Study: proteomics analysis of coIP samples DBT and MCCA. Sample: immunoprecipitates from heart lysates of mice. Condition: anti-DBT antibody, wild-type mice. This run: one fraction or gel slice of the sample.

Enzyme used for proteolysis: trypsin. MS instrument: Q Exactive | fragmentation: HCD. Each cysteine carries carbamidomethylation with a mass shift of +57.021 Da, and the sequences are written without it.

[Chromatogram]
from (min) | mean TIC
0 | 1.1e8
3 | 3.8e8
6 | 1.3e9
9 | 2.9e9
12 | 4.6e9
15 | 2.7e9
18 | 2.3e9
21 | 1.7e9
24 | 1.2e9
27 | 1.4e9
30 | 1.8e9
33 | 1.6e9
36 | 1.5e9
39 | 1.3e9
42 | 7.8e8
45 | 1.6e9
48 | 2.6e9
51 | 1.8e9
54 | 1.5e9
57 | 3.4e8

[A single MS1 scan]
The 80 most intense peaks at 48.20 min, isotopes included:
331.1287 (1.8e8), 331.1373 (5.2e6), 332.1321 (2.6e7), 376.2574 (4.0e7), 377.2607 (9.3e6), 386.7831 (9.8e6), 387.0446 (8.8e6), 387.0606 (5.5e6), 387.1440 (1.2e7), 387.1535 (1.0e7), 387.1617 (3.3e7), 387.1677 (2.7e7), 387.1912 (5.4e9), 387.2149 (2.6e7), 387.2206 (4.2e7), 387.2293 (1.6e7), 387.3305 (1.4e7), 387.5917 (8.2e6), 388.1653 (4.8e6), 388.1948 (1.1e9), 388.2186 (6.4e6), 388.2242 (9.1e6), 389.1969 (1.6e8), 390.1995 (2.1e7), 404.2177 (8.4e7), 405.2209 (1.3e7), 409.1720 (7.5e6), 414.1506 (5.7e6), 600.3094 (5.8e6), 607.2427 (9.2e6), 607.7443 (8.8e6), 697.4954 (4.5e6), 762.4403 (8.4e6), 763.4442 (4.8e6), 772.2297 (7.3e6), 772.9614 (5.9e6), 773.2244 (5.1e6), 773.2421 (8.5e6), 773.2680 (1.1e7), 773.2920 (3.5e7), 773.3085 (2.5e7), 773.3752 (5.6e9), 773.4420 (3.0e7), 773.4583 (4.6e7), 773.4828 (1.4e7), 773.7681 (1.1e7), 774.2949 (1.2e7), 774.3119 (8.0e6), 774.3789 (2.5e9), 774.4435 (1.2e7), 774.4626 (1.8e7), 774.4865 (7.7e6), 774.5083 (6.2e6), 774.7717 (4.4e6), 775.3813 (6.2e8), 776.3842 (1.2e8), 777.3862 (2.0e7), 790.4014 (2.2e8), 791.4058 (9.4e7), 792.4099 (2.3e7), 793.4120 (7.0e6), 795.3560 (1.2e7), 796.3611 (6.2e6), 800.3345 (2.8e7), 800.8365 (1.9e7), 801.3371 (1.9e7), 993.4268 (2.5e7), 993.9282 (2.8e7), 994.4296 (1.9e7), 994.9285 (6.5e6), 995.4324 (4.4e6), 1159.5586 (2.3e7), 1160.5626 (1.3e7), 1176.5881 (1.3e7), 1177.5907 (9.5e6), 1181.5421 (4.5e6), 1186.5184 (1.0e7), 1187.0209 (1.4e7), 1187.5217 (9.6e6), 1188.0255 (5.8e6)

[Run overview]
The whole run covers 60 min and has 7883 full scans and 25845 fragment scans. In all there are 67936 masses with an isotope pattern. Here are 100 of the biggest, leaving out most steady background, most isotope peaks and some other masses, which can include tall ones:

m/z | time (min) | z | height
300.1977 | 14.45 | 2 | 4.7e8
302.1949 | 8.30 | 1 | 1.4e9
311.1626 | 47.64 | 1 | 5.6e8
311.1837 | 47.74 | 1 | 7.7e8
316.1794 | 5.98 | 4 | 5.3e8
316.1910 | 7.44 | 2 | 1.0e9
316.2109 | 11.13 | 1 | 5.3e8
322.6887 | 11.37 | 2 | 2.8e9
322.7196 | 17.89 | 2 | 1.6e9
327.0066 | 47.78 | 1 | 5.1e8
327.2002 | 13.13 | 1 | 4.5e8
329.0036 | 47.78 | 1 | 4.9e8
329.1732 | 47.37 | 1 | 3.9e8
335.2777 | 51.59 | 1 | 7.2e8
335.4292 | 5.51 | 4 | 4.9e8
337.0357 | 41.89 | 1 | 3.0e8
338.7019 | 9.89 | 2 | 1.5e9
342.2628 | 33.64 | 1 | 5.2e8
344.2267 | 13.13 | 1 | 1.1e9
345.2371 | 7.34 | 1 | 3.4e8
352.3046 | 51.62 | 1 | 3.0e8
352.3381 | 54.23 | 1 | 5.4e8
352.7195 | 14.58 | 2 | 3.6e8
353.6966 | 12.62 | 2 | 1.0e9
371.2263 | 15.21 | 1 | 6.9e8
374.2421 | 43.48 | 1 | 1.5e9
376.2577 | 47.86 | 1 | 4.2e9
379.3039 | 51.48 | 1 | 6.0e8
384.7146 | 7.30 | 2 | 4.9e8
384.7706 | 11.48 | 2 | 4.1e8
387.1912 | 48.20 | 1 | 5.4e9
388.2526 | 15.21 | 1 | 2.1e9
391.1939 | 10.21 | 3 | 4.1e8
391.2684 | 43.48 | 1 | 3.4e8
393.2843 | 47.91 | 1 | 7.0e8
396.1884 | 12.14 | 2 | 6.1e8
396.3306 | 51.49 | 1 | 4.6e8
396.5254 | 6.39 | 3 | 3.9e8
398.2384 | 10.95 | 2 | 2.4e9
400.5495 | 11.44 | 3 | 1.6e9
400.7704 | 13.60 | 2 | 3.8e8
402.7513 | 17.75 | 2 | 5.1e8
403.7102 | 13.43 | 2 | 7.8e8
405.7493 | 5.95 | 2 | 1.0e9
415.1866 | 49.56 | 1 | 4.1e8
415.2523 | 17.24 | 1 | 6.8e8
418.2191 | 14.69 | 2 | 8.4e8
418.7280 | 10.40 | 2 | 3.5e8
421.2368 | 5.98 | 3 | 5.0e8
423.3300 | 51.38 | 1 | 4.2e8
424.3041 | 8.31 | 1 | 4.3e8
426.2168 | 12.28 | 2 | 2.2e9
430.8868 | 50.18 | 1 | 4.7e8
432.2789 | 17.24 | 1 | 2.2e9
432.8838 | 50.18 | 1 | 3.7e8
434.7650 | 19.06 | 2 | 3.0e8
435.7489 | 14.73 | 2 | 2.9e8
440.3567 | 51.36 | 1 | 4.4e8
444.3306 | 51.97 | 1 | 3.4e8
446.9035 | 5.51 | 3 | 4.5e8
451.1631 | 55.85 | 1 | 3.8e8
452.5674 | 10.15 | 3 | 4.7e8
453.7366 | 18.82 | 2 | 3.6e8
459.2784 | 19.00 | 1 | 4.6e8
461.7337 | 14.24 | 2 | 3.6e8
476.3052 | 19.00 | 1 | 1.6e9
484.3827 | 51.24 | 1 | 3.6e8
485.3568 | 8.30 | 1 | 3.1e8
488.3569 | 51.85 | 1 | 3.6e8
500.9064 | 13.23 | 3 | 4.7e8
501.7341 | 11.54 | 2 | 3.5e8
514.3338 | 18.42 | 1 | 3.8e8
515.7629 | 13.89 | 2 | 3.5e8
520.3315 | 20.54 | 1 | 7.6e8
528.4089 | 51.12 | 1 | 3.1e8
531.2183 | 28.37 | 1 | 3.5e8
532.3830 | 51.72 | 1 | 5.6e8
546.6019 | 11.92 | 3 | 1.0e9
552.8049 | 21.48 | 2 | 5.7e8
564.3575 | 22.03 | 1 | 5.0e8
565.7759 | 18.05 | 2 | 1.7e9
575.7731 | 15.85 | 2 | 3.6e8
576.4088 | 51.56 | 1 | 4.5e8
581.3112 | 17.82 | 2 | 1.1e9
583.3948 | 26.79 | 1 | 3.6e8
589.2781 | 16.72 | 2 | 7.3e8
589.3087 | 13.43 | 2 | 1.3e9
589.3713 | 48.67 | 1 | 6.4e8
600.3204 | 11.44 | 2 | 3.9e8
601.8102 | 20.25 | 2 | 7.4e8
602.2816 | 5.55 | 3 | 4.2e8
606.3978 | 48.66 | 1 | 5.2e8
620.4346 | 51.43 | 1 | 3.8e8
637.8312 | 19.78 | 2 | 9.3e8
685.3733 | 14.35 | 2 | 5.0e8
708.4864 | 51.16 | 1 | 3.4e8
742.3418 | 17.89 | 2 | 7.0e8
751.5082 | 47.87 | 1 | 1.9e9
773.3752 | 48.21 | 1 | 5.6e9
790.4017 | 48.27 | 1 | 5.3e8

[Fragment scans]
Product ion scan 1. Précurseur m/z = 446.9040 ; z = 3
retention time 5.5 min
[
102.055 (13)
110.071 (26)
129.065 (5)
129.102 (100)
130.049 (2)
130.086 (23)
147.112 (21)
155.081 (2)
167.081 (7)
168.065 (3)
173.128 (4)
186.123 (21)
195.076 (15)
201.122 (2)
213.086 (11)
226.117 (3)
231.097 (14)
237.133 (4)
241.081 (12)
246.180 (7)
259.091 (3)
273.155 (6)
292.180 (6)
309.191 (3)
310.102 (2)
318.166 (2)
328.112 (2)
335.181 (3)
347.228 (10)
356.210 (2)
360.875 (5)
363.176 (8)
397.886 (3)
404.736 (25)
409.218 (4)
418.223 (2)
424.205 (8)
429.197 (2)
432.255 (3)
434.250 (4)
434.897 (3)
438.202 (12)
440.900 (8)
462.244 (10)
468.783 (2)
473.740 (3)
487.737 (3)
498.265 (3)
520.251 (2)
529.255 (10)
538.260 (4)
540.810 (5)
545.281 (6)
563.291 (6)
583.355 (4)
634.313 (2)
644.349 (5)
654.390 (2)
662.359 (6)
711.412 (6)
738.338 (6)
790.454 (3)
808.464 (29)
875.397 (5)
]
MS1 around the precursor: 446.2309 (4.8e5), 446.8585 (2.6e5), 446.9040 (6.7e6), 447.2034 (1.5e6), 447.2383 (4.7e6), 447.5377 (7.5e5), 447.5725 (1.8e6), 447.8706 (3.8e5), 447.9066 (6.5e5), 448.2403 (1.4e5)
Ranked matches:
* EESGKPGAHVTVK 99%
From: Heterogeneous nuclear ribonucleoproteins A2/B1 (Hnrnpa2b1, O88569)
Peak assignments: a1+ at 102.055 | immonium H at 110.071 | internal-GA at 129.065 | y1-H2O+ at 129.102 | y1-NH3+ at 130.086 | y1+ at 147.112 | internal-PG at 155.081 | internal-VT-CO at 173.128 | internal-GK at 186.123 | internal-VT at 201.122 | internal-PGA at 226.117 | a2+ at 231.097 | internal-HV at 237.133 | b2-H2O+ at 241.081 | y2+ at 246.180 | b2+ at 259.091 | internal-SGK at 273.155 | y5++ at 292.180 | b3-H2O+ at 328.112 | y3+ at 347.228 | y7++ at 356.210 | y11+++ at 360.875 | internal-PGAH at 363.176 | y8++ at 404.736 | internal-AHVT at 409.218 | b9-H2O++ at 438.202 | prec-H2O+++ at 440.900 | internal-PGAHV at 462.244 | y9++ at 468.783 | b10-H2O++ at 487.737 | b11-H2O++ at 538.260 | y11++ at 540.810 | internal-PGAHVT at 563.291 | y5+ at 583.355 | y6+ at 654.390 | y7+ at 711.412 | b8-H2O+ at 738.338 | y8-H2O+ at 790.454 | y8+ at 808.464 | b9-H2O+ at 875.397

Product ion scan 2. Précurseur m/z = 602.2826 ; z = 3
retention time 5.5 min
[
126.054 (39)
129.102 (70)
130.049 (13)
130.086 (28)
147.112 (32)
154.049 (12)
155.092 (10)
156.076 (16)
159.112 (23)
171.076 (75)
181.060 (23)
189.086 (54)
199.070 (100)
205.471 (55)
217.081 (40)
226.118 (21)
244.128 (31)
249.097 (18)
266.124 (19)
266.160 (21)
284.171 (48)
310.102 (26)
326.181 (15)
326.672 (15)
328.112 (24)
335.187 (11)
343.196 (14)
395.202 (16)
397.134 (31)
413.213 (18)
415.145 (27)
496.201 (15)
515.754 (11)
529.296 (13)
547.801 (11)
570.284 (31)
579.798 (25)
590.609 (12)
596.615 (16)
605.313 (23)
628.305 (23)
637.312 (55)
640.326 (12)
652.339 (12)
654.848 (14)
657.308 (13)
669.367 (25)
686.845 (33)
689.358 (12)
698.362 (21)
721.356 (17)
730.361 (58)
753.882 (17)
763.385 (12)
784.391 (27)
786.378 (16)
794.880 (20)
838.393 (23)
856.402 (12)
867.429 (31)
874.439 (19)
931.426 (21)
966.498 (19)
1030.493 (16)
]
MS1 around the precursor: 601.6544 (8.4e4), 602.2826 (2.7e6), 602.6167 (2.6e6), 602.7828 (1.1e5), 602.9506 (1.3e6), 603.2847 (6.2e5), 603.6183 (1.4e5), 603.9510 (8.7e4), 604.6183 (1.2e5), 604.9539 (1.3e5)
Ranked matches:
* ESESVDKVM[Oxidation]DQKEHK 99%
From: Heterogeneous nuclear ribonucleoprotein D0 (Hnrnpd, Q60668)
Peak assignments: y1-H2O+ at 129.102 | y1-NH3+ at 130.086 | y1+ at 147.112 | a2+ at 189.086 | b2-H2O+ at 199.070 | b2+ at 217.081 | internal-DK at 244.128 | y2-H2O+ at 266.160 | y2+ at 284.171 | y5-H2O++ at 326.181 | y5-NH3++ at 326.672 | b3-H2O+ at 328.112 | y5++ at 335.187 | internal-VDK at 343.196 | y3-H2O+ at 395.202 | y3+ at 413.213 | b4-H2O+ at 415.145 | y8++ at 515.754 | y9-CH4SO++ at 547.801 | y9++ at 579.798 | y10-CH4SO++ at 605.313 | y10-H2O++ at 628.305 | y10++ at 637.312 | y5-NH3+ at 652.339 | y11-CH4SO++ at 654.848 | y5+ at 669.367 | y11++ at 686.845 | y12-CH4SO++ at 698.362 | y12-H2O++ at 721.356 | y12++ at 730.361 | y6+ at 784.391 | y13++ at 794.880 | y14++ at 838.393 | b8-H2O+ at 856.402 | y7-CH4SO+ at 867.429 | y7+ at 931.426 | y8-CH4SO+ at 966.498 | y8+ at 1030.493

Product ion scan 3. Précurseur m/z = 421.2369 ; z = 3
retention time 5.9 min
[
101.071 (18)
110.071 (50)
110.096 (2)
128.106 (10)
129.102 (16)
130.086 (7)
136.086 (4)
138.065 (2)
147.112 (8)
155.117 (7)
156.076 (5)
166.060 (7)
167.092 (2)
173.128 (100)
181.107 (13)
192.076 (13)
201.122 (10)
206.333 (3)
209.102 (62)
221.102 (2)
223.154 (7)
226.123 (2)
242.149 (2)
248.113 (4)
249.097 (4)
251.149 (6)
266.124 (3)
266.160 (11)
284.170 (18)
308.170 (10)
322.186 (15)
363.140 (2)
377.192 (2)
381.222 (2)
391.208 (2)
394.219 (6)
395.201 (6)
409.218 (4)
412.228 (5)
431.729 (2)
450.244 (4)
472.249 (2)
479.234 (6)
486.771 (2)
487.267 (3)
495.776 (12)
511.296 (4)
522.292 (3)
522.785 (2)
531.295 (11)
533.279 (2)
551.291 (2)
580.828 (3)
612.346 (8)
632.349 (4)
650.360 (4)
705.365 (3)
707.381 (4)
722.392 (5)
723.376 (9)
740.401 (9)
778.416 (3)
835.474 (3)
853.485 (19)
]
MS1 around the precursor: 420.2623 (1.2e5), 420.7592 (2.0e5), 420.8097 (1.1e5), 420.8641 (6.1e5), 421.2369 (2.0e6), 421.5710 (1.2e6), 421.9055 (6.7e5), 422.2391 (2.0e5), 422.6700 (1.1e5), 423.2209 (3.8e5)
Ranked matches:
* TVAHIQTVQHK 99%
From: Long-chain specific acyl-CoA dehydrogenase, mitochondrial (Acadl, P51174)
Peak assignments: immonium Q at 101.071 | immonium H at 110.071 | y1-H2O+ at 129.102 | y1-NH3+ at 130.086 | y1+ at 147.112 | a2+ at 173.128 | internal-AH-CO at 181.107 | b2+ at 201.122 | internal-AH at 209.102 | internal-HI-CO at 223.154 | internal-IQ at 242.149 | internal-HI at 251.149 | internal-QH at 266.124 | y2-H2O+ at 266.160 | y2+ at 284.170 | internal-VAH at 308.170 | internal-AHI at 322.186 | a4+ at 381.222 | b4-H2O+ at 391.208 | y3-H2O+ at 394.219 | y3-NH3+ at 395.201 | b4+ at 409.218 | y3+ at 412.228 | internal-AHIQ at 450.244 | y8-H2O++ at 486.771 | y8-NH3++ at 487.267 | y8++ at 495.776 | y4+ at 511.296 | y9-H2O++ at 522.292 | y9-NH3++ at 522.785 | y9++ at 531.295 | y10++ at 580.828 | y5+ at 612.346 | b6-H2O+ at 632.349 | b6+ at 650.360 | y6-H2O+ at 722.392 | y6-NH3+ at 723.376 | y6+ at 740.401 | y7-H2O+ at 835.474 | y7+ at 853.485

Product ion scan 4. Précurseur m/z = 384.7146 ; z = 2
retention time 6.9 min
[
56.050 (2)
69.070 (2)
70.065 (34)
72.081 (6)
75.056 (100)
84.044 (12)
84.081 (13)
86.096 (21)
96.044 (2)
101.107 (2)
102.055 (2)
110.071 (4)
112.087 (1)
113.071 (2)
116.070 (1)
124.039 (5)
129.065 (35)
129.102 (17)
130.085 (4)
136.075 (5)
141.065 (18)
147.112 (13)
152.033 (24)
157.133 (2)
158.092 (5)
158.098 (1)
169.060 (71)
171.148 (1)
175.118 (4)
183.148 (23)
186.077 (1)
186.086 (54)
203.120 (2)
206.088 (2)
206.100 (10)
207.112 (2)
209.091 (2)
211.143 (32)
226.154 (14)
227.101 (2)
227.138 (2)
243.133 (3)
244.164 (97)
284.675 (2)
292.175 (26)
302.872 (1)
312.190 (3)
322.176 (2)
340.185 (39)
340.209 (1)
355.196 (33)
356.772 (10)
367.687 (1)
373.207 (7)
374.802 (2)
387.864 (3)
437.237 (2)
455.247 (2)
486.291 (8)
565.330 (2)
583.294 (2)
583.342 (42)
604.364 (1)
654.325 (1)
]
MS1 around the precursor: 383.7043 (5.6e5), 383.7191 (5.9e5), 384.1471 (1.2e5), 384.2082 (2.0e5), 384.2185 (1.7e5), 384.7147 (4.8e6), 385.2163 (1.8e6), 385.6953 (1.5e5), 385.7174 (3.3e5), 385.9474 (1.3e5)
Ranked matches:
* GQPLEPK 98%
Peak assignments: immonium P at 70.065 | immonium E-H2O at 84.044 | immonium K-NH3 at 84.081 | immonium L/I at 86.096 | immonium K at 101.107 | immonium E at 102.055 | y1-H2O+ at 129.102 | y1-NH3+ at 130.085 | y1+ at 147.112 | a2+ at 158.092 | b2-NH3+ at 169.060 | internal-PL-CO at 183.148 | b2+ at 186.086 | internal-EP-H2O at 209.091 | internal-PL at 211.143 | y2-H2O+ at 226.154 | internal-EP at 227.101 | y2-NH3+ at 227.138 | internal-LE at 243.133 | y2+ at 244.164 | y5++ at 292.175 | internal-PLE-H2O at 322.176 | internal-PLE at 340.185 | y3-H2O+ at 355.196 | y3+ at 373.207 | internal-PLEP at 437.237 | y4+ at 486.291 | y5-H2O+ at 565.330 | y5+ at 583.342

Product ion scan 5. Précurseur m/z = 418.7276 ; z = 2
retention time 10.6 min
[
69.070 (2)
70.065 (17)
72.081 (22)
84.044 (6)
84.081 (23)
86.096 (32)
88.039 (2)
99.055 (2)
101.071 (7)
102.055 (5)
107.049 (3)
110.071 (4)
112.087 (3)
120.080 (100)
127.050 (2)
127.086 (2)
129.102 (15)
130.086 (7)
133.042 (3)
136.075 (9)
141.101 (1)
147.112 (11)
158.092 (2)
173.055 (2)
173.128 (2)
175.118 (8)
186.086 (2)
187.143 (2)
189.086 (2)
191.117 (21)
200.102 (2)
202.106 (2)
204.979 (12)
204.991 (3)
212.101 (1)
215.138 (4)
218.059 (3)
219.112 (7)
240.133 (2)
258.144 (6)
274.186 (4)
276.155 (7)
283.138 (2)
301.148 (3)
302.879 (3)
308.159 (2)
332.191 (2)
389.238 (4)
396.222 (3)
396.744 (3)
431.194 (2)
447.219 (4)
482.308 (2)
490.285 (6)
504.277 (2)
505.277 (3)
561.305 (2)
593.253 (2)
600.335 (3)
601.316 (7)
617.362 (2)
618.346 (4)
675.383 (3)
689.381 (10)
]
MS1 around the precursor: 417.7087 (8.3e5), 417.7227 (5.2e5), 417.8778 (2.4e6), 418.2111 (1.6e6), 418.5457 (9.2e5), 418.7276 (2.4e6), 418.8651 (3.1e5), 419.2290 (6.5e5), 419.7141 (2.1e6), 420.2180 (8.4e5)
Ranked matches:
* FAQTLEK 99%
From: Isocitrate dehydrogenase [NADP], mitochondrial (Idh2, P54071)
Peak assignments: immonium E-H2O at 84.044 | immonium K-NH3 at 84.081 | immonium L/I at 86.096 | immonium Q at 101.071 | immonium E at 102.055 | immonium F at 120.080 | y1-H2O+ at 129.102 | y1-NH3+ at 130.086 | y1+ at 147.112 | internal-TL-CO at 187.143 | a2+ at 191.117 | internal-AQ at 200.102 | internal-TL at 215.138 | b2+ at 219.112 | y2-H2O+ at 258.144 | y2+ at 276.155 | internal-AQT-H2O at 283.138 | internal-AQT at 301.148 | y3+ at 389.238 | b4-NH3+ at 431.194 | y4+ at 490.285 | b5+ at 561.305 | y5-H2O+ at 600.335 | y5-NH3+ at 601.316 | y5+ at 618.346 | y6+ at 689.381

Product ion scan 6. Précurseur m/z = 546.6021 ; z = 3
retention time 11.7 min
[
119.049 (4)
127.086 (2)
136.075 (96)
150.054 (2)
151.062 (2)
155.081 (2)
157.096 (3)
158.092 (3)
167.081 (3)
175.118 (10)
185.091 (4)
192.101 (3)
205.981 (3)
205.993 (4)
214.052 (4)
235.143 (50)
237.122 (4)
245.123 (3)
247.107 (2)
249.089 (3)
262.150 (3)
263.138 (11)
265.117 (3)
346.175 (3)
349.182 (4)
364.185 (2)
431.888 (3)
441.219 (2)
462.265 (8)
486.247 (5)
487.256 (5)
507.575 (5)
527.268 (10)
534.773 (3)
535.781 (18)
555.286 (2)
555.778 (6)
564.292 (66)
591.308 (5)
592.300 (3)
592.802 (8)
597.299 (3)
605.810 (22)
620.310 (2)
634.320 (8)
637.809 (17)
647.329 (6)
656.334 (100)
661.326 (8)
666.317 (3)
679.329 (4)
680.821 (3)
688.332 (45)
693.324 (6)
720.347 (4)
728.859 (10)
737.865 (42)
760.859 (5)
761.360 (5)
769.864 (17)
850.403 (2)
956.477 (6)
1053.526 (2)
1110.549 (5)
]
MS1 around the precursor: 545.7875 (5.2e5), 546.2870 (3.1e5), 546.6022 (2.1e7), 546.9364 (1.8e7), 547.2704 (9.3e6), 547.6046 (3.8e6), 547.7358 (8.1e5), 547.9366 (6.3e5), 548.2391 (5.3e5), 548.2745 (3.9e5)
Ranked matches:
* VYTM[Oxidation]GPPREELSSR 99%
Peak assignments: internal-GP-CO at 127.086 | immonium Y at 136.075 | internal-GP at 155.081 | y1-NH3+ at 158.092 | y1+ at 175.118 | a2+ at 235.143 | internal-YT-CO at 237.122 | y2-NH3+ at 245.123 | internal-YT-H2O at 247.107 | internal-TM[Oxidation] at 249.089 | y2+ at 262.150 | b2+ at 263.138 | internal-YT at 265.117 | b3-H2O+ at 346.175 | y3+ at 349.182 | b3+ at 364.185 | y4+ at 462.265 | y8++ at 487.256 | y9-NH3++ at 527.268 | y9++ at 535.781 | y10-H2O++ at 555.286 | y10-NH3++ at 555.778 | y10++ at 564.292 | y5+ at 591.308 | y11-CH4SO++ at 605.810 | y11++ at 637.809 | y12-CH4SO++ at 656.334 | y12-H2O++ at 679.329 | y12++ at 688.332 | y6+ at 720.347 | y13-CH4SO++ at 737.865 | y13-H2O++ at 760.859 | y13-H2O++ 13C at 761.360 | y13++ at 769.864 | y8-NH3+ at 956.477 | y9-NH3+ at 1053.526 | y10-NH3+ at 1110.549

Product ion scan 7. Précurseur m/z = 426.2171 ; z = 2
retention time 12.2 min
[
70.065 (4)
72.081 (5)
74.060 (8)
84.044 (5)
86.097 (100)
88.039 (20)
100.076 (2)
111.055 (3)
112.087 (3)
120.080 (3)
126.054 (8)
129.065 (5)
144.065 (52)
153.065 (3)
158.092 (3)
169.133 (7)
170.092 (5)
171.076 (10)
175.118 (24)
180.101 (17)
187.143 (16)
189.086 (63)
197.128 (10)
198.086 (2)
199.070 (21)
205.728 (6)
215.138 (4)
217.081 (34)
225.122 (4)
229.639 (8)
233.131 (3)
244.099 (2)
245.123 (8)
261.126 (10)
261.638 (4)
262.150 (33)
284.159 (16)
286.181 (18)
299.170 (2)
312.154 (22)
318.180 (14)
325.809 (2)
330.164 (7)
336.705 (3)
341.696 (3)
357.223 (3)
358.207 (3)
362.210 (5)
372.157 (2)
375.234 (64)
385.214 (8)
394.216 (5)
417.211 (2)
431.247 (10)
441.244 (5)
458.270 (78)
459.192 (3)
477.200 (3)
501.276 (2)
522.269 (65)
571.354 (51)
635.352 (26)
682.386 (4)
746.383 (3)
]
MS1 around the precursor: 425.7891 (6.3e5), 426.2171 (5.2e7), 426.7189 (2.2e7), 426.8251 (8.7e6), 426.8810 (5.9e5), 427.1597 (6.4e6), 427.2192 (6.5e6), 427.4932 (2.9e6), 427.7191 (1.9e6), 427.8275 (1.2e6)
Ranked matches:
* DTLM[Oxidation]ISR 99%
Peak assignments: immonium T at 74.060 | immonium L/I at 86.097 | a1+ at 88.039 | immonium R-NH3 at 112.087 | y1-NH3+ at 158.092 | y1+ at 175.118 | internal-TL-CO at 187.143 | a2+ at 189.086 | internal-TL-H2O at 197.128 | b2-H2O+ at 199.070 | internal-TL at 215.138 | b2+ at 217.081 | y4-CH4SO++ at 229.639 | internal-LM[Oxidation]-CO at 233.131 | y2-NH3+ at 245.123 | internal-LM[Oxidation] at 261.126 | y4++ at 261.638 | y2+ at 262.150 | y5-CH4SO++ at 286.181 | b3-H2O+ at 312.154 | y5++ at 318.180 | b3+ at 330.164 | y3-H2O+ at 357.223 | y3-NH3+ at 358.207 | y3+ at 375.234 | prec-CH4SO++ at 394.216 | prec-H2O++ at 417.211 | y4-CH4SO+ at 458.270 | b4-H2O+ at 459.192 | b4+ at 477.200 | y4+ at 522.269 | y5-CH4SO+ at 571.354 | y5+ at 635.352

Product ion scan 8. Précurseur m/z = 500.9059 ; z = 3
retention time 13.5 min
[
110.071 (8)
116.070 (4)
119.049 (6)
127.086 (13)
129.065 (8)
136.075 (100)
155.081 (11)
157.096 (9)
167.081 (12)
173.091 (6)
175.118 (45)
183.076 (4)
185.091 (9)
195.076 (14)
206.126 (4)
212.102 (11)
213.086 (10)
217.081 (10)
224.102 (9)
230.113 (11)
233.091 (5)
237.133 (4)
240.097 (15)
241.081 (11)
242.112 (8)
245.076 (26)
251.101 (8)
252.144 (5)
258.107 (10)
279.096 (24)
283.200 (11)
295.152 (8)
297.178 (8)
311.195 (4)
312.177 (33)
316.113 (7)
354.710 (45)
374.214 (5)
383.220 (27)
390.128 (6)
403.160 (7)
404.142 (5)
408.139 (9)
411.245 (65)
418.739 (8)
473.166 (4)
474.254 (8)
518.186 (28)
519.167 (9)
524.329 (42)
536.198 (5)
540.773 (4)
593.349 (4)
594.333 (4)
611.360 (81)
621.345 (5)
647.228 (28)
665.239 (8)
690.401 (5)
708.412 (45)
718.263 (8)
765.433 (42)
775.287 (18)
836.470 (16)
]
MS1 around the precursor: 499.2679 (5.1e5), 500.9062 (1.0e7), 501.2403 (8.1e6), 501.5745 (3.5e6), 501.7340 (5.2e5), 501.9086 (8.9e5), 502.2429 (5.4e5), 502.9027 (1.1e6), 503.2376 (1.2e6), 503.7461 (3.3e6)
Ranked matches:
* QEYDEAGPSIVHR 99%
From: Actin, alpha cardiac muscle 1 (Actc1, P68033) (or a close relative)
Peak assignments: immonium H at 110.071 | internal-GP-CO at 127.086 | internal-AG at 129.065 | immonium Y at 136.075 | internal-GP at 155.081 | internal-PS-CO at 157.096 | internal-PS-H2O at 167.081 | y1+ at 175.118 | internal-PS at 185.091 | y3++ at 206.126 | internal-DE-CO at 217.081 | internal-GPS-H2O at 224.102 | a2+ at 230.113 | internal-VH at 237.133 | b2-H2O+ at 240.097 | b2-NH3+ at 241.081 | internal-GPS at 242.112 | internal-DE at 245.076 | internal-YD-CO at 251.101 | b2+ at 258.107 | internal-YD at 279.096 | y2-NH3+ at 295.152 | y5-H2O++ at 297.178 | y2+ at 312.177 | internal-DEA at 316.113 | y6++ at 354.710 | y7-H2O++ at 374.214 | y7++ at 383.220 | internal-EYD-H2O at 390.128 | b3-H2O+ at 403.160 | b3-NH3+ at 404.142 | internal-EYD at 408.139 | y3+ at 411.245 | y8++ at 418.739 | y9-H2O++ at 474.254 | b4-H2O+ at 518.186 | b4-NH3+ at 519.167 | y4+ at 524.329 | b4+ at 536.198 | y10++ at 540.773 | y5-H2O+ at 593.349 | y5-NH3+ at 594.333 | y5+ at 611.360 | b5-H2O+ at 647.228 | b5+ at 665.239 | y6-H2O+ at 690.401 | y6+ at 708.412 | b6-H2O+ at 718.263 | y7+ at 765.433 | b7-H2O+ at 775.287 | y8+ at 836.470

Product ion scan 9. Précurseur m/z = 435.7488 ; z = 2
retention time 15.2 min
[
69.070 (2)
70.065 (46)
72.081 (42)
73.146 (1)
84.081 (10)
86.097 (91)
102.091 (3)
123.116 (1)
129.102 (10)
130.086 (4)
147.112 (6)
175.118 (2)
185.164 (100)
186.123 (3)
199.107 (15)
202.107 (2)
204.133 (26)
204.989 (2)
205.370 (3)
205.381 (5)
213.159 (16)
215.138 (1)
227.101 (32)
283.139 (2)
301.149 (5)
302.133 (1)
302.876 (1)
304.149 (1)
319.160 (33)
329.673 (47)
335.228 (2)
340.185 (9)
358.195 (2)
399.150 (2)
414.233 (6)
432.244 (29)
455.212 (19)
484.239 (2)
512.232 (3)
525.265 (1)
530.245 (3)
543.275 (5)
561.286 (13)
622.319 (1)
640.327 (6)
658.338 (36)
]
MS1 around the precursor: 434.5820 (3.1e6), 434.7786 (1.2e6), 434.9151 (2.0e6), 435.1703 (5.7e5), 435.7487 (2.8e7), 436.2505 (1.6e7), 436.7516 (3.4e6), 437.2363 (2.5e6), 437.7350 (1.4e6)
Ranked matches:
* VIPELN[Deamidated]GK 99%
From: Glyceraldehyde-3-phosphate dehydrogenase (Gapdh, P16858)
Peak assignments: immonium P at 70.065 | immonium V at 72.081 | immonium K-NH3 at 84.081 | immonium L/I at 86.097 | y1-H2O+ at 129.102 | y1-NH3+ at 130.086 | y1+ at 147.112 | a2+ at 185.164 | y2-H2O+ at 186.123 | internal-PE-CO at 199.107 | y2+ at 204.133 | b2+ at 213.159 | internal-PE at 227.101 | y3-H2O+ at 301.149 | y3-NH3+ at 302.133 | y3+ at 319.160 | y6++ at 329.673 | internal-IPE at 340.185 | y4-H2O+ at 414.233 | y4+ at 432.244 | internal-PELN[Deamidated] at 455.212 | internal-PELN[Deamidated]G at 512.232 | y5-H2O+ at 543.275 | y5+ at 561.286 | y6-H2O+ at 640.327 | y6+ at 658.338

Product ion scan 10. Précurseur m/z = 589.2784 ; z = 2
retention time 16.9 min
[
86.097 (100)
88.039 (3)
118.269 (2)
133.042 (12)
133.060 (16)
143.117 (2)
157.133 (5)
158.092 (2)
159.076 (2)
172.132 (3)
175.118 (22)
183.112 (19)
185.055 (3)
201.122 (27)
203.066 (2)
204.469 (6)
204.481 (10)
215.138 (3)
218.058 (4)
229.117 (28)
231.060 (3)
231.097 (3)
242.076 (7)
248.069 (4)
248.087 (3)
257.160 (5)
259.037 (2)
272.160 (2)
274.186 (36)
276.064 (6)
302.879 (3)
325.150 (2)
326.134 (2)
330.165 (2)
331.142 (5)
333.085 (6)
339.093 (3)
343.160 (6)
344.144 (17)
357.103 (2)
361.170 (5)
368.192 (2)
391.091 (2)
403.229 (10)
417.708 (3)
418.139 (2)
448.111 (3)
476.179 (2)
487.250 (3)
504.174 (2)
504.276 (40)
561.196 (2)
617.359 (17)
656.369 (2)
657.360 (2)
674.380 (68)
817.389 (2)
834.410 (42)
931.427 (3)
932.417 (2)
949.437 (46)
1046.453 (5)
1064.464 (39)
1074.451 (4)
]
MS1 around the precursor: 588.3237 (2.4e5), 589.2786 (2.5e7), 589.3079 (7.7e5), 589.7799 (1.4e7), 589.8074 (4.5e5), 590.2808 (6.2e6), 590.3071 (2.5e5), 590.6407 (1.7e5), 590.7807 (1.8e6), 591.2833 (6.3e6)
Ranked matches:
* LDDCGLTEVR 99%
From: Ribonuclease inhibitor (Rnh1, Q91VI7)
Peak assignments: immonium L/I at 86.097 | immonium D at 88.039 | immonium C(cam) at 133.042 | y1-NH3+ at 158.092 | y1+ at 175.118 | a2+ at 201.122 | internal-DD-CO at 203.066 | internal-LT at 215.138 | internal-CG at 218.058 | b2+ at 229.117 | internal-DD at 231.060 | internal-TE at 231.097 | internal-DC-CO at 248.069 | y2-NH3+ at 257.160 | internal-GLT at 272.160 | y2+ at 274.186 | internal-DC at 276.064 | b3-H2O+ at 326.134 | internal-TEV at 330.165 | internal-CGL at 331.142 | internal-DCG at 333.085 | b3+ at 344.144 | internal-DDC at 391.091 | y3+ at 403.229 | y7++ at 417.708 | internal-DDCG at 448.111 | a4+ at 476.179 | y4-NH3+ at 487.250 | b4+ at 504.174 | y4+ at 504.276 | b5+ at 561.196 | y5+ at 617.359 | y6-H2O+ at 656.369 | y6-NH3+ at 657.360 | y6+ at 674.380 | y7-NH3+ at 817.389 | y7+ at 834.410 | y8-H2O+ at 931.427 | y8-NH3+ at 932.417 | y8+ at 949.437 | y9-H2O+ at 1046.453 | y9+ at 1064.464

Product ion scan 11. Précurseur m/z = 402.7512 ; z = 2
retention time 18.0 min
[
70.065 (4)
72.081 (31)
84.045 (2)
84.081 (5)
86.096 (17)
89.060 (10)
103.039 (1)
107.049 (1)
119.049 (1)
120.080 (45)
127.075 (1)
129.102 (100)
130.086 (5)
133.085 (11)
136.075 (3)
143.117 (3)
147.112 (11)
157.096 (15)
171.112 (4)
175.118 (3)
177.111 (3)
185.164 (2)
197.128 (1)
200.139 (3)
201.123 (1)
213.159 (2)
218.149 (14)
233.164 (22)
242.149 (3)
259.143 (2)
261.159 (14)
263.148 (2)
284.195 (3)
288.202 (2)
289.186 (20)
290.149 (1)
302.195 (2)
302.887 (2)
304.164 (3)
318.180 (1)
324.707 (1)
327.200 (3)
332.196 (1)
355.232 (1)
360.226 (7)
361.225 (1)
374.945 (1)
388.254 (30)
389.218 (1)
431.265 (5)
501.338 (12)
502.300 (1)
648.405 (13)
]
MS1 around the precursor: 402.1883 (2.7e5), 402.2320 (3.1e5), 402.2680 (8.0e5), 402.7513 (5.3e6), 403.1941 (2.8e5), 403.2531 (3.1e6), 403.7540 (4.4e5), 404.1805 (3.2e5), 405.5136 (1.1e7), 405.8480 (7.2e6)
Ranked matches:
* GVFIVAAK 99%
From: 3-ketoacyl-CoA thiolase, mitochondrial (Acaa2, Q8BWT1)
Peak assignments: immonium V at 72.081 | immonium K-NH3 at 84.081 | immonium L/I at 86.096 | immonium F at 120.080 | a2+ at 129.102 | y1-NH3+ at 130.086 | internal-VA-CO at 143.117 | y1+ at 147.112 | b2+ at 157.096 | internal-VA at 171.112 | internal-IV-CO at 185.164 | y2-H2O+ at 200.139 | y2-NH3+ at 201.123 | internal-IV at 213.159 | y2+ at 218.149 | internal-FI-CO at 233.164 | internal-VAA at 242.149 | internal-FI at 261.159 | internal-IVA at 284.195 | y3+ at 289.186 | b3+ at 304.164 | y6++ at 324.707 | internal-IVAA at 355.232 | internal-VFI at 360.226 | y4+ at 388.254 | internal-FIVA at 431.265 | y5+ at 501.338 | y6+ at 648.405

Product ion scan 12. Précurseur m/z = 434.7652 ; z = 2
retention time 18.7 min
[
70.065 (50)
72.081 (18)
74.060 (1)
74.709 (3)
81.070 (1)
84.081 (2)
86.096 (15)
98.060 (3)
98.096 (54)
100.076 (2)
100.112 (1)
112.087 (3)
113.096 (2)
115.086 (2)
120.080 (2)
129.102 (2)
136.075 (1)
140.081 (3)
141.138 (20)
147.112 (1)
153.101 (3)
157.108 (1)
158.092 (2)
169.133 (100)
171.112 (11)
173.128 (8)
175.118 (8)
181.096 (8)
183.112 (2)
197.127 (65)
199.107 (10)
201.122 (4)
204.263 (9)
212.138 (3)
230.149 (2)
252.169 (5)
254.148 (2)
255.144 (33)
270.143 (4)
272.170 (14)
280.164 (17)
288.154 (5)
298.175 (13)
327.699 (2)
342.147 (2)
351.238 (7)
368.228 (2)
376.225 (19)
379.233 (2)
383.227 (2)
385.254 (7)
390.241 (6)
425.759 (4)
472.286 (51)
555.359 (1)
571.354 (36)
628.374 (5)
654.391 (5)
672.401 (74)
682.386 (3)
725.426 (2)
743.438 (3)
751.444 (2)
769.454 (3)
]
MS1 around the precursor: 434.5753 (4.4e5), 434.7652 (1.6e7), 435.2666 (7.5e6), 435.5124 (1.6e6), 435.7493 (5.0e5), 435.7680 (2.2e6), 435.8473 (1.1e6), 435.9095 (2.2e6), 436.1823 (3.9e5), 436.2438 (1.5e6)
Ranked matches:
* LSPVISPR 75%
* LSPVSIPR 20%
The order of two neighbouring residues is in doubt.
From: Phosphodiesterase (Pde4d, F6QFD1), if the peptide is right
Peak assignments for the first candidate: immonium P at 70.065 | immonium V at 72.081 | immonium L/I at 86.096 | immonium R-NH3 at 112.087 | y1-H2O+ at 157.108 | y1-NH3+ at 158.092 | a2+ at 173.128 | y1+ at 175.118 | b2-H2O+ at 183.112 | b2+ at 201.122 | y2-NH3+ at 255.144 | y2+ at 272.170 | b3-H2O+ at 280.164 | b3+ at 298.175 | b4-H2O+ at 379.233 | prec-H2O++ at 425.759 | y4+ at 472.286 | y5+ at 571.354

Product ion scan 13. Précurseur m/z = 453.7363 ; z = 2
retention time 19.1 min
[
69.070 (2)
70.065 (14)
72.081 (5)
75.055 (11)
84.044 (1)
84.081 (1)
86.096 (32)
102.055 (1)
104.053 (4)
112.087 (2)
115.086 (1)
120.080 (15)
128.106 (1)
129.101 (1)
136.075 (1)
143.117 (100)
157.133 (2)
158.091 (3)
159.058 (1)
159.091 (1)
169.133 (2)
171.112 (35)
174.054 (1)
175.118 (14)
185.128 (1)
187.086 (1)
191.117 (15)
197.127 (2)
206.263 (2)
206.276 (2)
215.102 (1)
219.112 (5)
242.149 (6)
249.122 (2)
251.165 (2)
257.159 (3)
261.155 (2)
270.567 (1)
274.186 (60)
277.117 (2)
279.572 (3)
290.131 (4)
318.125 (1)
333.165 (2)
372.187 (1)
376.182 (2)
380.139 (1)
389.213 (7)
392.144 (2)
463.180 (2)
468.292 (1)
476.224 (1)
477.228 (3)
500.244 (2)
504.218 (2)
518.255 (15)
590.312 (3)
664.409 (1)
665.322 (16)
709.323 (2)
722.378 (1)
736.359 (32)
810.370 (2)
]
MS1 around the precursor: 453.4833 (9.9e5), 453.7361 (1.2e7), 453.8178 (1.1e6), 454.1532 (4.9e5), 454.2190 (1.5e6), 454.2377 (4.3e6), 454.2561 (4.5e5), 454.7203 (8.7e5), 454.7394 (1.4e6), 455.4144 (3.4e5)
Ranked matches:
* GIAFEDVR 99%
From: Medium-chain specific acyl-CoA dehydrogenase, mitochondrial (Acadm, P45952)
Peak assignments: immonium V at 72.081 | immonium E-H2O at 84.044 | immonium L/I at 86.096 | immonium E at 102.055 | immonium R-NH3 at 112.087 | immonium F at 120.080 | a2+ at 143.117 | internal-IA-CO at 157.133 | y1-NH3+ at 158.091 | b2+ at 171.112 | y1+ at 175.118 | internal-IA at 185.128 | internal-AF-CO at 191.117 | internal-DV at 215.102 | internal-AF at 219.112 | b3+ at 242.149 | internal-FE-CO at 249.122 | y2-NH3+ at 257.159 | y2+ at 274.186 | internal-FE at 277.117 | y5++ at 333.165 | y3-NH3+ at 372.187 | b4+ at 389.213 | internal-FED at 392.144 | internal-AFED at 463.180 | b5-H2O+ at 500.244 | b5+ at 518.255 | y5+ at 665.322 | y6+ at 736.359

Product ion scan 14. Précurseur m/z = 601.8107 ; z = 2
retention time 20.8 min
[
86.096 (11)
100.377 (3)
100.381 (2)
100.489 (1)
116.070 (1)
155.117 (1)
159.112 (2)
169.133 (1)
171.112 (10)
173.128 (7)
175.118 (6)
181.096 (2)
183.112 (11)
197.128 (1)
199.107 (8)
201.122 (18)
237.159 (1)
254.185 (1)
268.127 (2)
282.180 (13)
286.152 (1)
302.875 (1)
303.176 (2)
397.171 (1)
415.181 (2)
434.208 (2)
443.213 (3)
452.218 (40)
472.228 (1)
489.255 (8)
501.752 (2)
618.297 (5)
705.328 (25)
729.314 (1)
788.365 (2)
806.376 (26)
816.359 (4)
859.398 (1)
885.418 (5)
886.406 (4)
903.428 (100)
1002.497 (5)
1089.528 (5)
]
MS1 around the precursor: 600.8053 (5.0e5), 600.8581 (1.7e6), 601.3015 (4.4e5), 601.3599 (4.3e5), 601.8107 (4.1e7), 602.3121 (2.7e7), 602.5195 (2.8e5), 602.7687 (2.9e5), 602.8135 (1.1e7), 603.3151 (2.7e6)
Ranked matches:
* LSVPTSEWQR 99%
Peak assignments: immonium L/I at 86.096 | internal-VP-CO at 169.133 | internal-PT-CO at 171.112 | a2+ at 173.128 | y1+ at 175.118 | internal-PT-H2O at 181.096 | b2-H2O+ at 183.112 | internal-VP at 197.128 | internal-PT at 199.107 | b2+ at 201.122 | b3-H2O+ at 282.180 | y2-NH3+ at 286.152 | y2+ at 303.176 | internal-PTSE at 415.181 | y7-H2O++ at 443.213 | y7++ at 452.218 | y3-NH3+ at 472.228 | y3+ at 489.255 | y8++ at 501.752 | y4+ at 618.297 | y5+ at 705.328 | internal-PTSEWQ at 729.314 | y6-H2O+ at 788.365 | y6+ at 806.376 | y7-H2O+ at 885.418 | y7-NH3+ at 886.406 | y7+ at 903.428 | y8+ at 1002.497 | y9+ at 1089.528

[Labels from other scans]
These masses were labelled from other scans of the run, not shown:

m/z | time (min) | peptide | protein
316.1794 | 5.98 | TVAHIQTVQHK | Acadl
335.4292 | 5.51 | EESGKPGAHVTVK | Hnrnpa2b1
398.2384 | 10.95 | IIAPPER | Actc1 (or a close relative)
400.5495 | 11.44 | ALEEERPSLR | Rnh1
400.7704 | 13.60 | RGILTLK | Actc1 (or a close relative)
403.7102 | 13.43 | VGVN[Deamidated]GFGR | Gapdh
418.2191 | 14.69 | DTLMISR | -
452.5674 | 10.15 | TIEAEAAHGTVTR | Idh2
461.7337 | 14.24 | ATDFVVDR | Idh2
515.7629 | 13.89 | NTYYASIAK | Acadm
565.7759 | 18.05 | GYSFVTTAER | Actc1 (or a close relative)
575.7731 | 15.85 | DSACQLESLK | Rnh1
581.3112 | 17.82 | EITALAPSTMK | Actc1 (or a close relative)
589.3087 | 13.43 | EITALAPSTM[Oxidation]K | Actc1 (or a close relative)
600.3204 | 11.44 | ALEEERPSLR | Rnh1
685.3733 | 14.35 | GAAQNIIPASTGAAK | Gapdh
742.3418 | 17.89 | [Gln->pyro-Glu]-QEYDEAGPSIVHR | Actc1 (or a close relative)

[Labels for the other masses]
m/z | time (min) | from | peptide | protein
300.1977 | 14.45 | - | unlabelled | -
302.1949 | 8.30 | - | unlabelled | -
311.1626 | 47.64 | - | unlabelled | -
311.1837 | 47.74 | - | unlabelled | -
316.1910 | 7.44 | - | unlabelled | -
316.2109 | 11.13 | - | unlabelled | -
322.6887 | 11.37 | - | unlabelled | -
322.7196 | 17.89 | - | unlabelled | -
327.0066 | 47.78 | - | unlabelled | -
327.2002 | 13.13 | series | probably a PEG-type polymer or detergent, in a series 44.026 Da apart in neutral mass | -
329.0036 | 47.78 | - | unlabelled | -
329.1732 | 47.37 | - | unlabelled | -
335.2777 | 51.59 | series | probably a PEG-type polymer or detergent, in a series 44.026 Da apart in neutral mass | -
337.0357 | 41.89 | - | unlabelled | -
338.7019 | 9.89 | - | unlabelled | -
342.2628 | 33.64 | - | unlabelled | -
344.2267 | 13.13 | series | probably a PEG-type polymer or detergent, in a series 44.026 Da apart in neutral mass | -
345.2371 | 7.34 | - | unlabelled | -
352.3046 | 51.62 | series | probably a PEG-type polymer or detergent, in a series 44.026 Da apart in neutral mass | -
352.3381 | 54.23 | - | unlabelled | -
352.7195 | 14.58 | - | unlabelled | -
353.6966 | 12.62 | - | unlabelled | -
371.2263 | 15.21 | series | probably a PEG-type polymer or detergent, in a series 44.026 Da apart in neutral mass | -
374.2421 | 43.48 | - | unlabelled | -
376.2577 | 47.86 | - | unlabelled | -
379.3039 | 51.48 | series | probably a PEG-type polymer or detergent, in a series 44.026 Da apart in neutral mass | -
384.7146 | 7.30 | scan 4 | GQPLEPK | -
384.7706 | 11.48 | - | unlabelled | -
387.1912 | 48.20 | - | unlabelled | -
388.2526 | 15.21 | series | probably a PEG-type polymer or detergent, in a series 44.026 Da apart in neutral mass | -
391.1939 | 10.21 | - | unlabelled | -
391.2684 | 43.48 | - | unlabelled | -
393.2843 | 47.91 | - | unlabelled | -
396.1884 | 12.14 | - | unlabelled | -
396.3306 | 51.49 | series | probably a PEG-type polymer or detergent, in a series 44.026 Da apart in neutral mass | -
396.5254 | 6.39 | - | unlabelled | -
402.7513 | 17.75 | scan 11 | GVFIVAAK | Acaa2
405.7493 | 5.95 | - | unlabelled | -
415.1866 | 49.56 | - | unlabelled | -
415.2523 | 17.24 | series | probably a PEG-type polymer or detergent, in a series 44.026 Da apart in neutral mass | -
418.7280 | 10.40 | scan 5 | FAQTLEK | Idh2
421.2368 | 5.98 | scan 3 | TVAHIQTVQHK | Acadl
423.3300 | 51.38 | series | probably a PEG-type polymer or detergent, in a series 44.026 Da apart in neutral mass | -
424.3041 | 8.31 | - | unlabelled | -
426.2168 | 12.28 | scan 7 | DTLM[Oxidation]ISR | -
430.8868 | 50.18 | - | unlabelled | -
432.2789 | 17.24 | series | probably a PEG-type polymer or detergent, in a series 44.026 Da apart in neutral mass | -
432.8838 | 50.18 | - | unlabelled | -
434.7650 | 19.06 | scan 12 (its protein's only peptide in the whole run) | LSPVISPR (uncertain) | Pde4d, if the peptide is right (rests on one peptide)
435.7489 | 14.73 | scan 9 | VIPELN[Deamidated]GK | Gapdh
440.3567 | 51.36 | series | probably a PEG-type polymer or detergent, in a series 44.026 Da apart in neutral mass | -
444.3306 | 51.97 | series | probably a PEG-type polymer or detergent, in a series 44.026 Da apart in neutral mass | -
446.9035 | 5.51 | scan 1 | EESGKPGAHVTVK | Hnrnpa2b1
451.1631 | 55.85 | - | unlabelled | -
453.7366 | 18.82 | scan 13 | GIAFEDVR | Acadm
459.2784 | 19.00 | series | probably a PEG-type polymer or detergent, in a series 44.026 Da apart in neutral mass | -
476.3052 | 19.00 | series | probably a PEG-type polymer or detergent, in a series 44.026 Da apart in neutral mass | -
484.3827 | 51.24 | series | probably a PEG-type polymer or detergent, in a series 44.026 Da apart in neutral mass | -
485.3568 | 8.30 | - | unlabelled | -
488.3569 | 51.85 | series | probably a PEG-type polymer or detergent, in a series 44.026 Da apart in neutral mass | -
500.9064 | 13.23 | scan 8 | QEYDEAGPSIVHR | Actc1 (or a close relative)
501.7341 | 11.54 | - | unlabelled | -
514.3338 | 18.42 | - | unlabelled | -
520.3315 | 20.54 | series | probably a PEG-type polymer or detergent, in a series 44.026 Da apart in neutral mass | -
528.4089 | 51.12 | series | probably a PEG-type polymer or detergent, in a series 44.026 Da apart in neutral mass | -
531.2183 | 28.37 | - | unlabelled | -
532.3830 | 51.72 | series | probably a PEG-type polymer or detergent, in a series 44.026 Da apart in neutral mass | -
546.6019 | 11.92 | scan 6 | VYTM[Oxidation]GPPREELSSR | -
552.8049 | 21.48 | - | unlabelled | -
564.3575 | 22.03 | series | probably a PEG-type polymer or detergent, in a series 44.026 Da apart in neutral mass | -
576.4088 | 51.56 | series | probably a PEG-type polymer or detergent, in a series 44.026 Da apart in neutral mass | -
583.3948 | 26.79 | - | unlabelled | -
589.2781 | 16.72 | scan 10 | LDDCGLTEVR | Rnh1
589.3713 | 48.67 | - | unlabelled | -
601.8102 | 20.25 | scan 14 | LSVPTSEWQR | -
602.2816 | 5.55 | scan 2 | ESESVDKVM[Oxidation]DQKEHK | Hnrnpd
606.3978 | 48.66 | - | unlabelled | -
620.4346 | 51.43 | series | probably a PEG-type polymer or detergent, in a series 44.026 Da apart in neutral mass | -
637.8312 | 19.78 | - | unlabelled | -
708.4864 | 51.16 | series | probably a PEG-type polymer or detergent, in a series 44.026 Da apart in neutral mass | -
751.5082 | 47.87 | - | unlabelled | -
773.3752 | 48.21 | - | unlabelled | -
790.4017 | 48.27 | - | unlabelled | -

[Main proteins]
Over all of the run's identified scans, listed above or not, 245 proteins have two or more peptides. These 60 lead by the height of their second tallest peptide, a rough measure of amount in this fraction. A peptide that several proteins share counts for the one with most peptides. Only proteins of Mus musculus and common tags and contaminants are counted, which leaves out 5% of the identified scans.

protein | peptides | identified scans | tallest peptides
Actin, alpha cardiac muscle 1 (Actc1, P68033) | 71 | 460 | 2.4e9 2.0e9 1.7e9
Ribonuclease inhibitor (Rnh1, Q91VI7) | 18 | 112 | 1.6e9 7.3e8 6.8e8
Glyceraldehyde-3-phosphate dehydrogenase (Gapdh, P16858) | 37 | 188 | 7.8e8 6.4e8 5.0e8
Isocitrate dehydrogenase [NADP], mitochondrial (Idh2, P54071) | 30 | 156 | 4.7e8 3.6e8 3.5e8
Medium-chain specific acyl-CoA dehydrogenase, mitochondrial (Acadm, P45952) | 30 | 164 | 3.6e8 3.5e8 2.1e8
3-ketoacyl-CoA thiolase, mitochondrial (Acaa2, Q8BWT1) | 42 | 280 | 5.1e8 2.8e8 2.5e8
Long-chain specific acyl-CoA dehydrogenase, mitochondrial (Acadl, P51174) | 26 | 192 | 5.3e8 2.6e8 1.9e8
Heterogeneous nuclear ribonucleoproteins A2/B1 (Hnrnpa2b1, O88569) | 33 | 116 | 4.9e8 1.8e8 1.8e8
Heterogeneous nuclear ribonucleoprotein D0 (Hnrnpd, Q60668) | 17 | 63 | 4.2e8 1.6e8 5.3e7
Albumin (ALB, P02769, Bos taurus), a common contaminant | 37 | 124 | 2.3e8 1.5e8 9.0e7
2-oxoisovalerate dehydrogenase subunit alpha, mitochondrial (Bckdha, P50136) | 27 | 129 | 2.1e8 1.4e8 6.0e7
Isocitrate dehydrogenase [NAD] subunit, mitochondrial (Idh3b, Q91VA7) | 18 | 58 | 1.4e8 1.4e8 1.3e8
Lipoamide acyltransferase component of branched-chain alpha-keto acid dehydrogenase complex, mitochondrial (Dbt, P53395) | 26 | 128 | 1.4e8 1.3e8 1.3e8
Cytochrome b-c1 complex subunit 2, mitochondrial (Uqcrc2, Q9DB77) | 23 | 93 | 1.3e8 1.3e8 8.0e7
Heterogeneous nuclear ribonucleoprotein A3 (Hnrnpa3, Q8BG05) | 26 | 108 | 2.3e8 1.1e8 8.7e7
Acetyl-CoA acetyltransferase, mitochondrial (Acat1, Q8QZT1) | 24 | 107 | 1.5e8 1.1e8 1.1e8
Elongation factor Tu, mitochondrial (Tufm, Q8BFR5) | 25 | 100 | 1.7e8 1.1e8 9.2e7
Keratin, type II cytoskeletal 1 (KRT1, P04264, Homo sapiens), a common contaminant | 35 | 92 | 1.5e8 1.1e8 1.0e8
Keratin, type I cytoskeletal 10 (KRT10, P13645, Homo sapiens), a common contaminant | 29 | 76 | 1.2e8 1.1e8 9.2e7
Tropomyosin alpha-1 chain (Tpm1, P58771) | 35 | 109 | 2.3e8 6.9e7 5.9e7
Trifunctional enzyme subunit beta, mitochondrial (Hadhb, Q99JY0) | 23 | 57 | 6.8e7 6.6e7 4.1e7
Succinate--CoA ligase [ADP-forming] subunit beta, mitochondrial (Sucla2, Q9Z2I9) | 22 | 47 | 8.0e7 6.4e7 6.4e7
Heterogeneous nuclear ribonucleoproteins C1/C2 (Hnrnpc, Q9Z204) | 15 | 42 | 5.5e7 5.5e7 2.0e7
ADP/ATP translocase 1 (Slc25a4, P48962) | 15 | 38 | 1.2e8 5.3e7 3.2e7
Keratin, type I cytoskeletal 9 (KRT9, P35527, Homo sapiens), a common contaminant | 23 | 39 | 6.0e7 4.6e7 3.9e7
Trypsin (P00761, Sus scrofa), a common contaminant | 7 | 64 | 4.7e9 3.6e7 3.6e6
2-oxoisovalerate dehydrogenase subunit beta, mitochondrial (Bckdhb, Q6P3A8) | 14 | 68 | 4.3e7 3.4e7 1.9e7
Isocitrate dehydrogenase [NAD] subunit gamma 1, mitochondrial (Idh3g, P70404) | 9 | 16 | 4.6e7 3.4e7 3.1e7
Creatine kinase S-type, mitochondrial (Ckmt2, Q6P8J7) | 16 | 52 | 1.0e8 3.3e7 2.3e7
Nucleolysin TIAR (Tial1, P70318) | 9 | 13 | 6.0e7 3.1e7 2.8e7
Heterogeneous nuclear ribonucleoprotein A/B (Hnrnpab, Q99020) | 13 | 56 | 3.7e7 3.0e7 2.5e7
Keratin, type II cytoskeletal 2 epidermal (KRT2, P35908, Homo sapiens), a common contaminant | 23 | 29 | 4.2e7 3.0e7 2.6e7
Pyruvate dehydrogenase E1 component subunit alpha, somatic form, mitochondrial (Pdha1, P35486) | 20 | 39 | 3.5e7 2.9e7 2.1e7
Actin, cytoplasmic 1 (Actb, P60710) | 9 | 24 | 7.8e7 2.9e7 1.1e7
Short-chain specific acyl-CoA dehydrogenase, mitochondrial (Acads, Q07417) | 19 | 59 | 3.2e7 2.5e7 2.1e7
Citrate synthase, mitochondrial (Cs, Q9CZU6) | 13 | 35 | 3.8e7 2.5e7 2.4e7
Heterogeneous nuclear ribonucleoprotein A1 (Hnrnpa1, P49312) | 11 | 19 | 3.1e7 2.5e7 1.4e7
Fructose-bisphosphate aldolase A (Aldoa, P05064) | 11 | 14 | 2.9e7 2.5e7 1.8e7
Aspartate aminotransferase, mitochondrial (Got2, P05202) | 14 | 29 | 2.5e7 2.4e7 1.6e7
[Pyruvate dehydrogenase (acetyl-transferring)] kinase isozyme 2, mitochondrial (Pdk2, Q9JK42) | 8 | 17 | 3.0e7 2.4e7 1.1e7
RNA binding motif protein, X-linked-like-1 (Rbmxl1, Q91VM5) | 23 | 34 | 3.3e7 2.3e7 2.2e7
NADH dehydrogenase [ubiquinone] 1 alpha subcomplex subunit 10, mitochondrial (Ndufa10, Q99LC3) | 15 | 25 | 2.3e7 2.3e7 1.9e7
Small ribosomal subunit protein mS22 (Mrps22, Q9CXW2) | 12 | 21 | 2.9e7 2.3e7 8.0e6
Isocitrate dehydrogenase [NAD] subunit alpha, mitochondrial (Idh3a, Q9D6R2) | 16 | 33 | 5.6e7 2.2e7 2.0e7
Keratin, type I cytoskeletal 14 (KRT14, P02533, Homo sapiens), a common contaminant | 16 | 26 | 3.3e7 2.2e7 1.6e7
Electron transfer flavoprotein subunit alpha, mitochondrial (Etfa, Q99LC5) | 10 | 17 | 3.6e7 1.9e7 1.6e7
Troponin T, cardiac muscle (Tnnt2, P50752) | 5 | 17 | 4.4e7 1.9e7 1.1e7
Small ribosomal subunit protein mS29 (Dap3, Q9ER88) | 7 | 11 | 2.2e7 1.9e7 1.3e7
Small ribosomal subunit protein mS27 (Mrps27, Q8BK72) | 10 | 13 | 2.0e7 1.7e7 1.3e7
Pyruvate dehydrogenase E1 component subunit beta, mitochondrial (Pdhb, Q9D051) | 12 | 34 | 2.4e7 1.6e7 7.4e6
ATP synthase F(1) complex subunit alpha, mitochondrial (Atp5f1a, Q03265) | 17 | 28 | 1.7e7 1.5e7 1.3e7
Beta-enolase (Eno3, P21550) | 14 | 19 | 1.8e7 1.5e7 1.1e7
Heterogeneous nuclear ribonucleoprotein H3 (Hnrnph3, D3Z3N4) | 8 | 15 | 1.6e7 1.5e7 9.7e6
Cytochrome b-c1 complex subunit 1, mitochondrial (Uqcrc1, Q9CZ13) | 11 | 12 | 2.4e7 1.4e7 1.2e7
RNA-binding protein Raly (Raly, Q64012) | 12 | 14 | 2.1e7 1.3e7 1.1e7
Heterogeneous nuclear ribonucleoprotein F (Hnrnpf, Q9Z2X1) | 9 | 13 | 1.8e7 1.3e7 1.2e7
Transcriptional activator protein Pur-alpha (Pura, P42669) | 6 | 12 | 2.4e7 1.3e7 7.9e6
ATP synthase F(1) complex subunit gamma, mitochondrial (Atp5f1c, Q91VR2) | 6 | 8 | 1.4e7 1.3e7 8.4e6
Cysteine desulfurase (Nfs1, Q9Z1J3) | 15 | 19 | 1.5e7 1.2e7 1.1e7
Small ribosomal subunit protein uS5m (Mrps5, Q99N87) | 12 | 18 | 1.3e7 1.2e7 1.1e7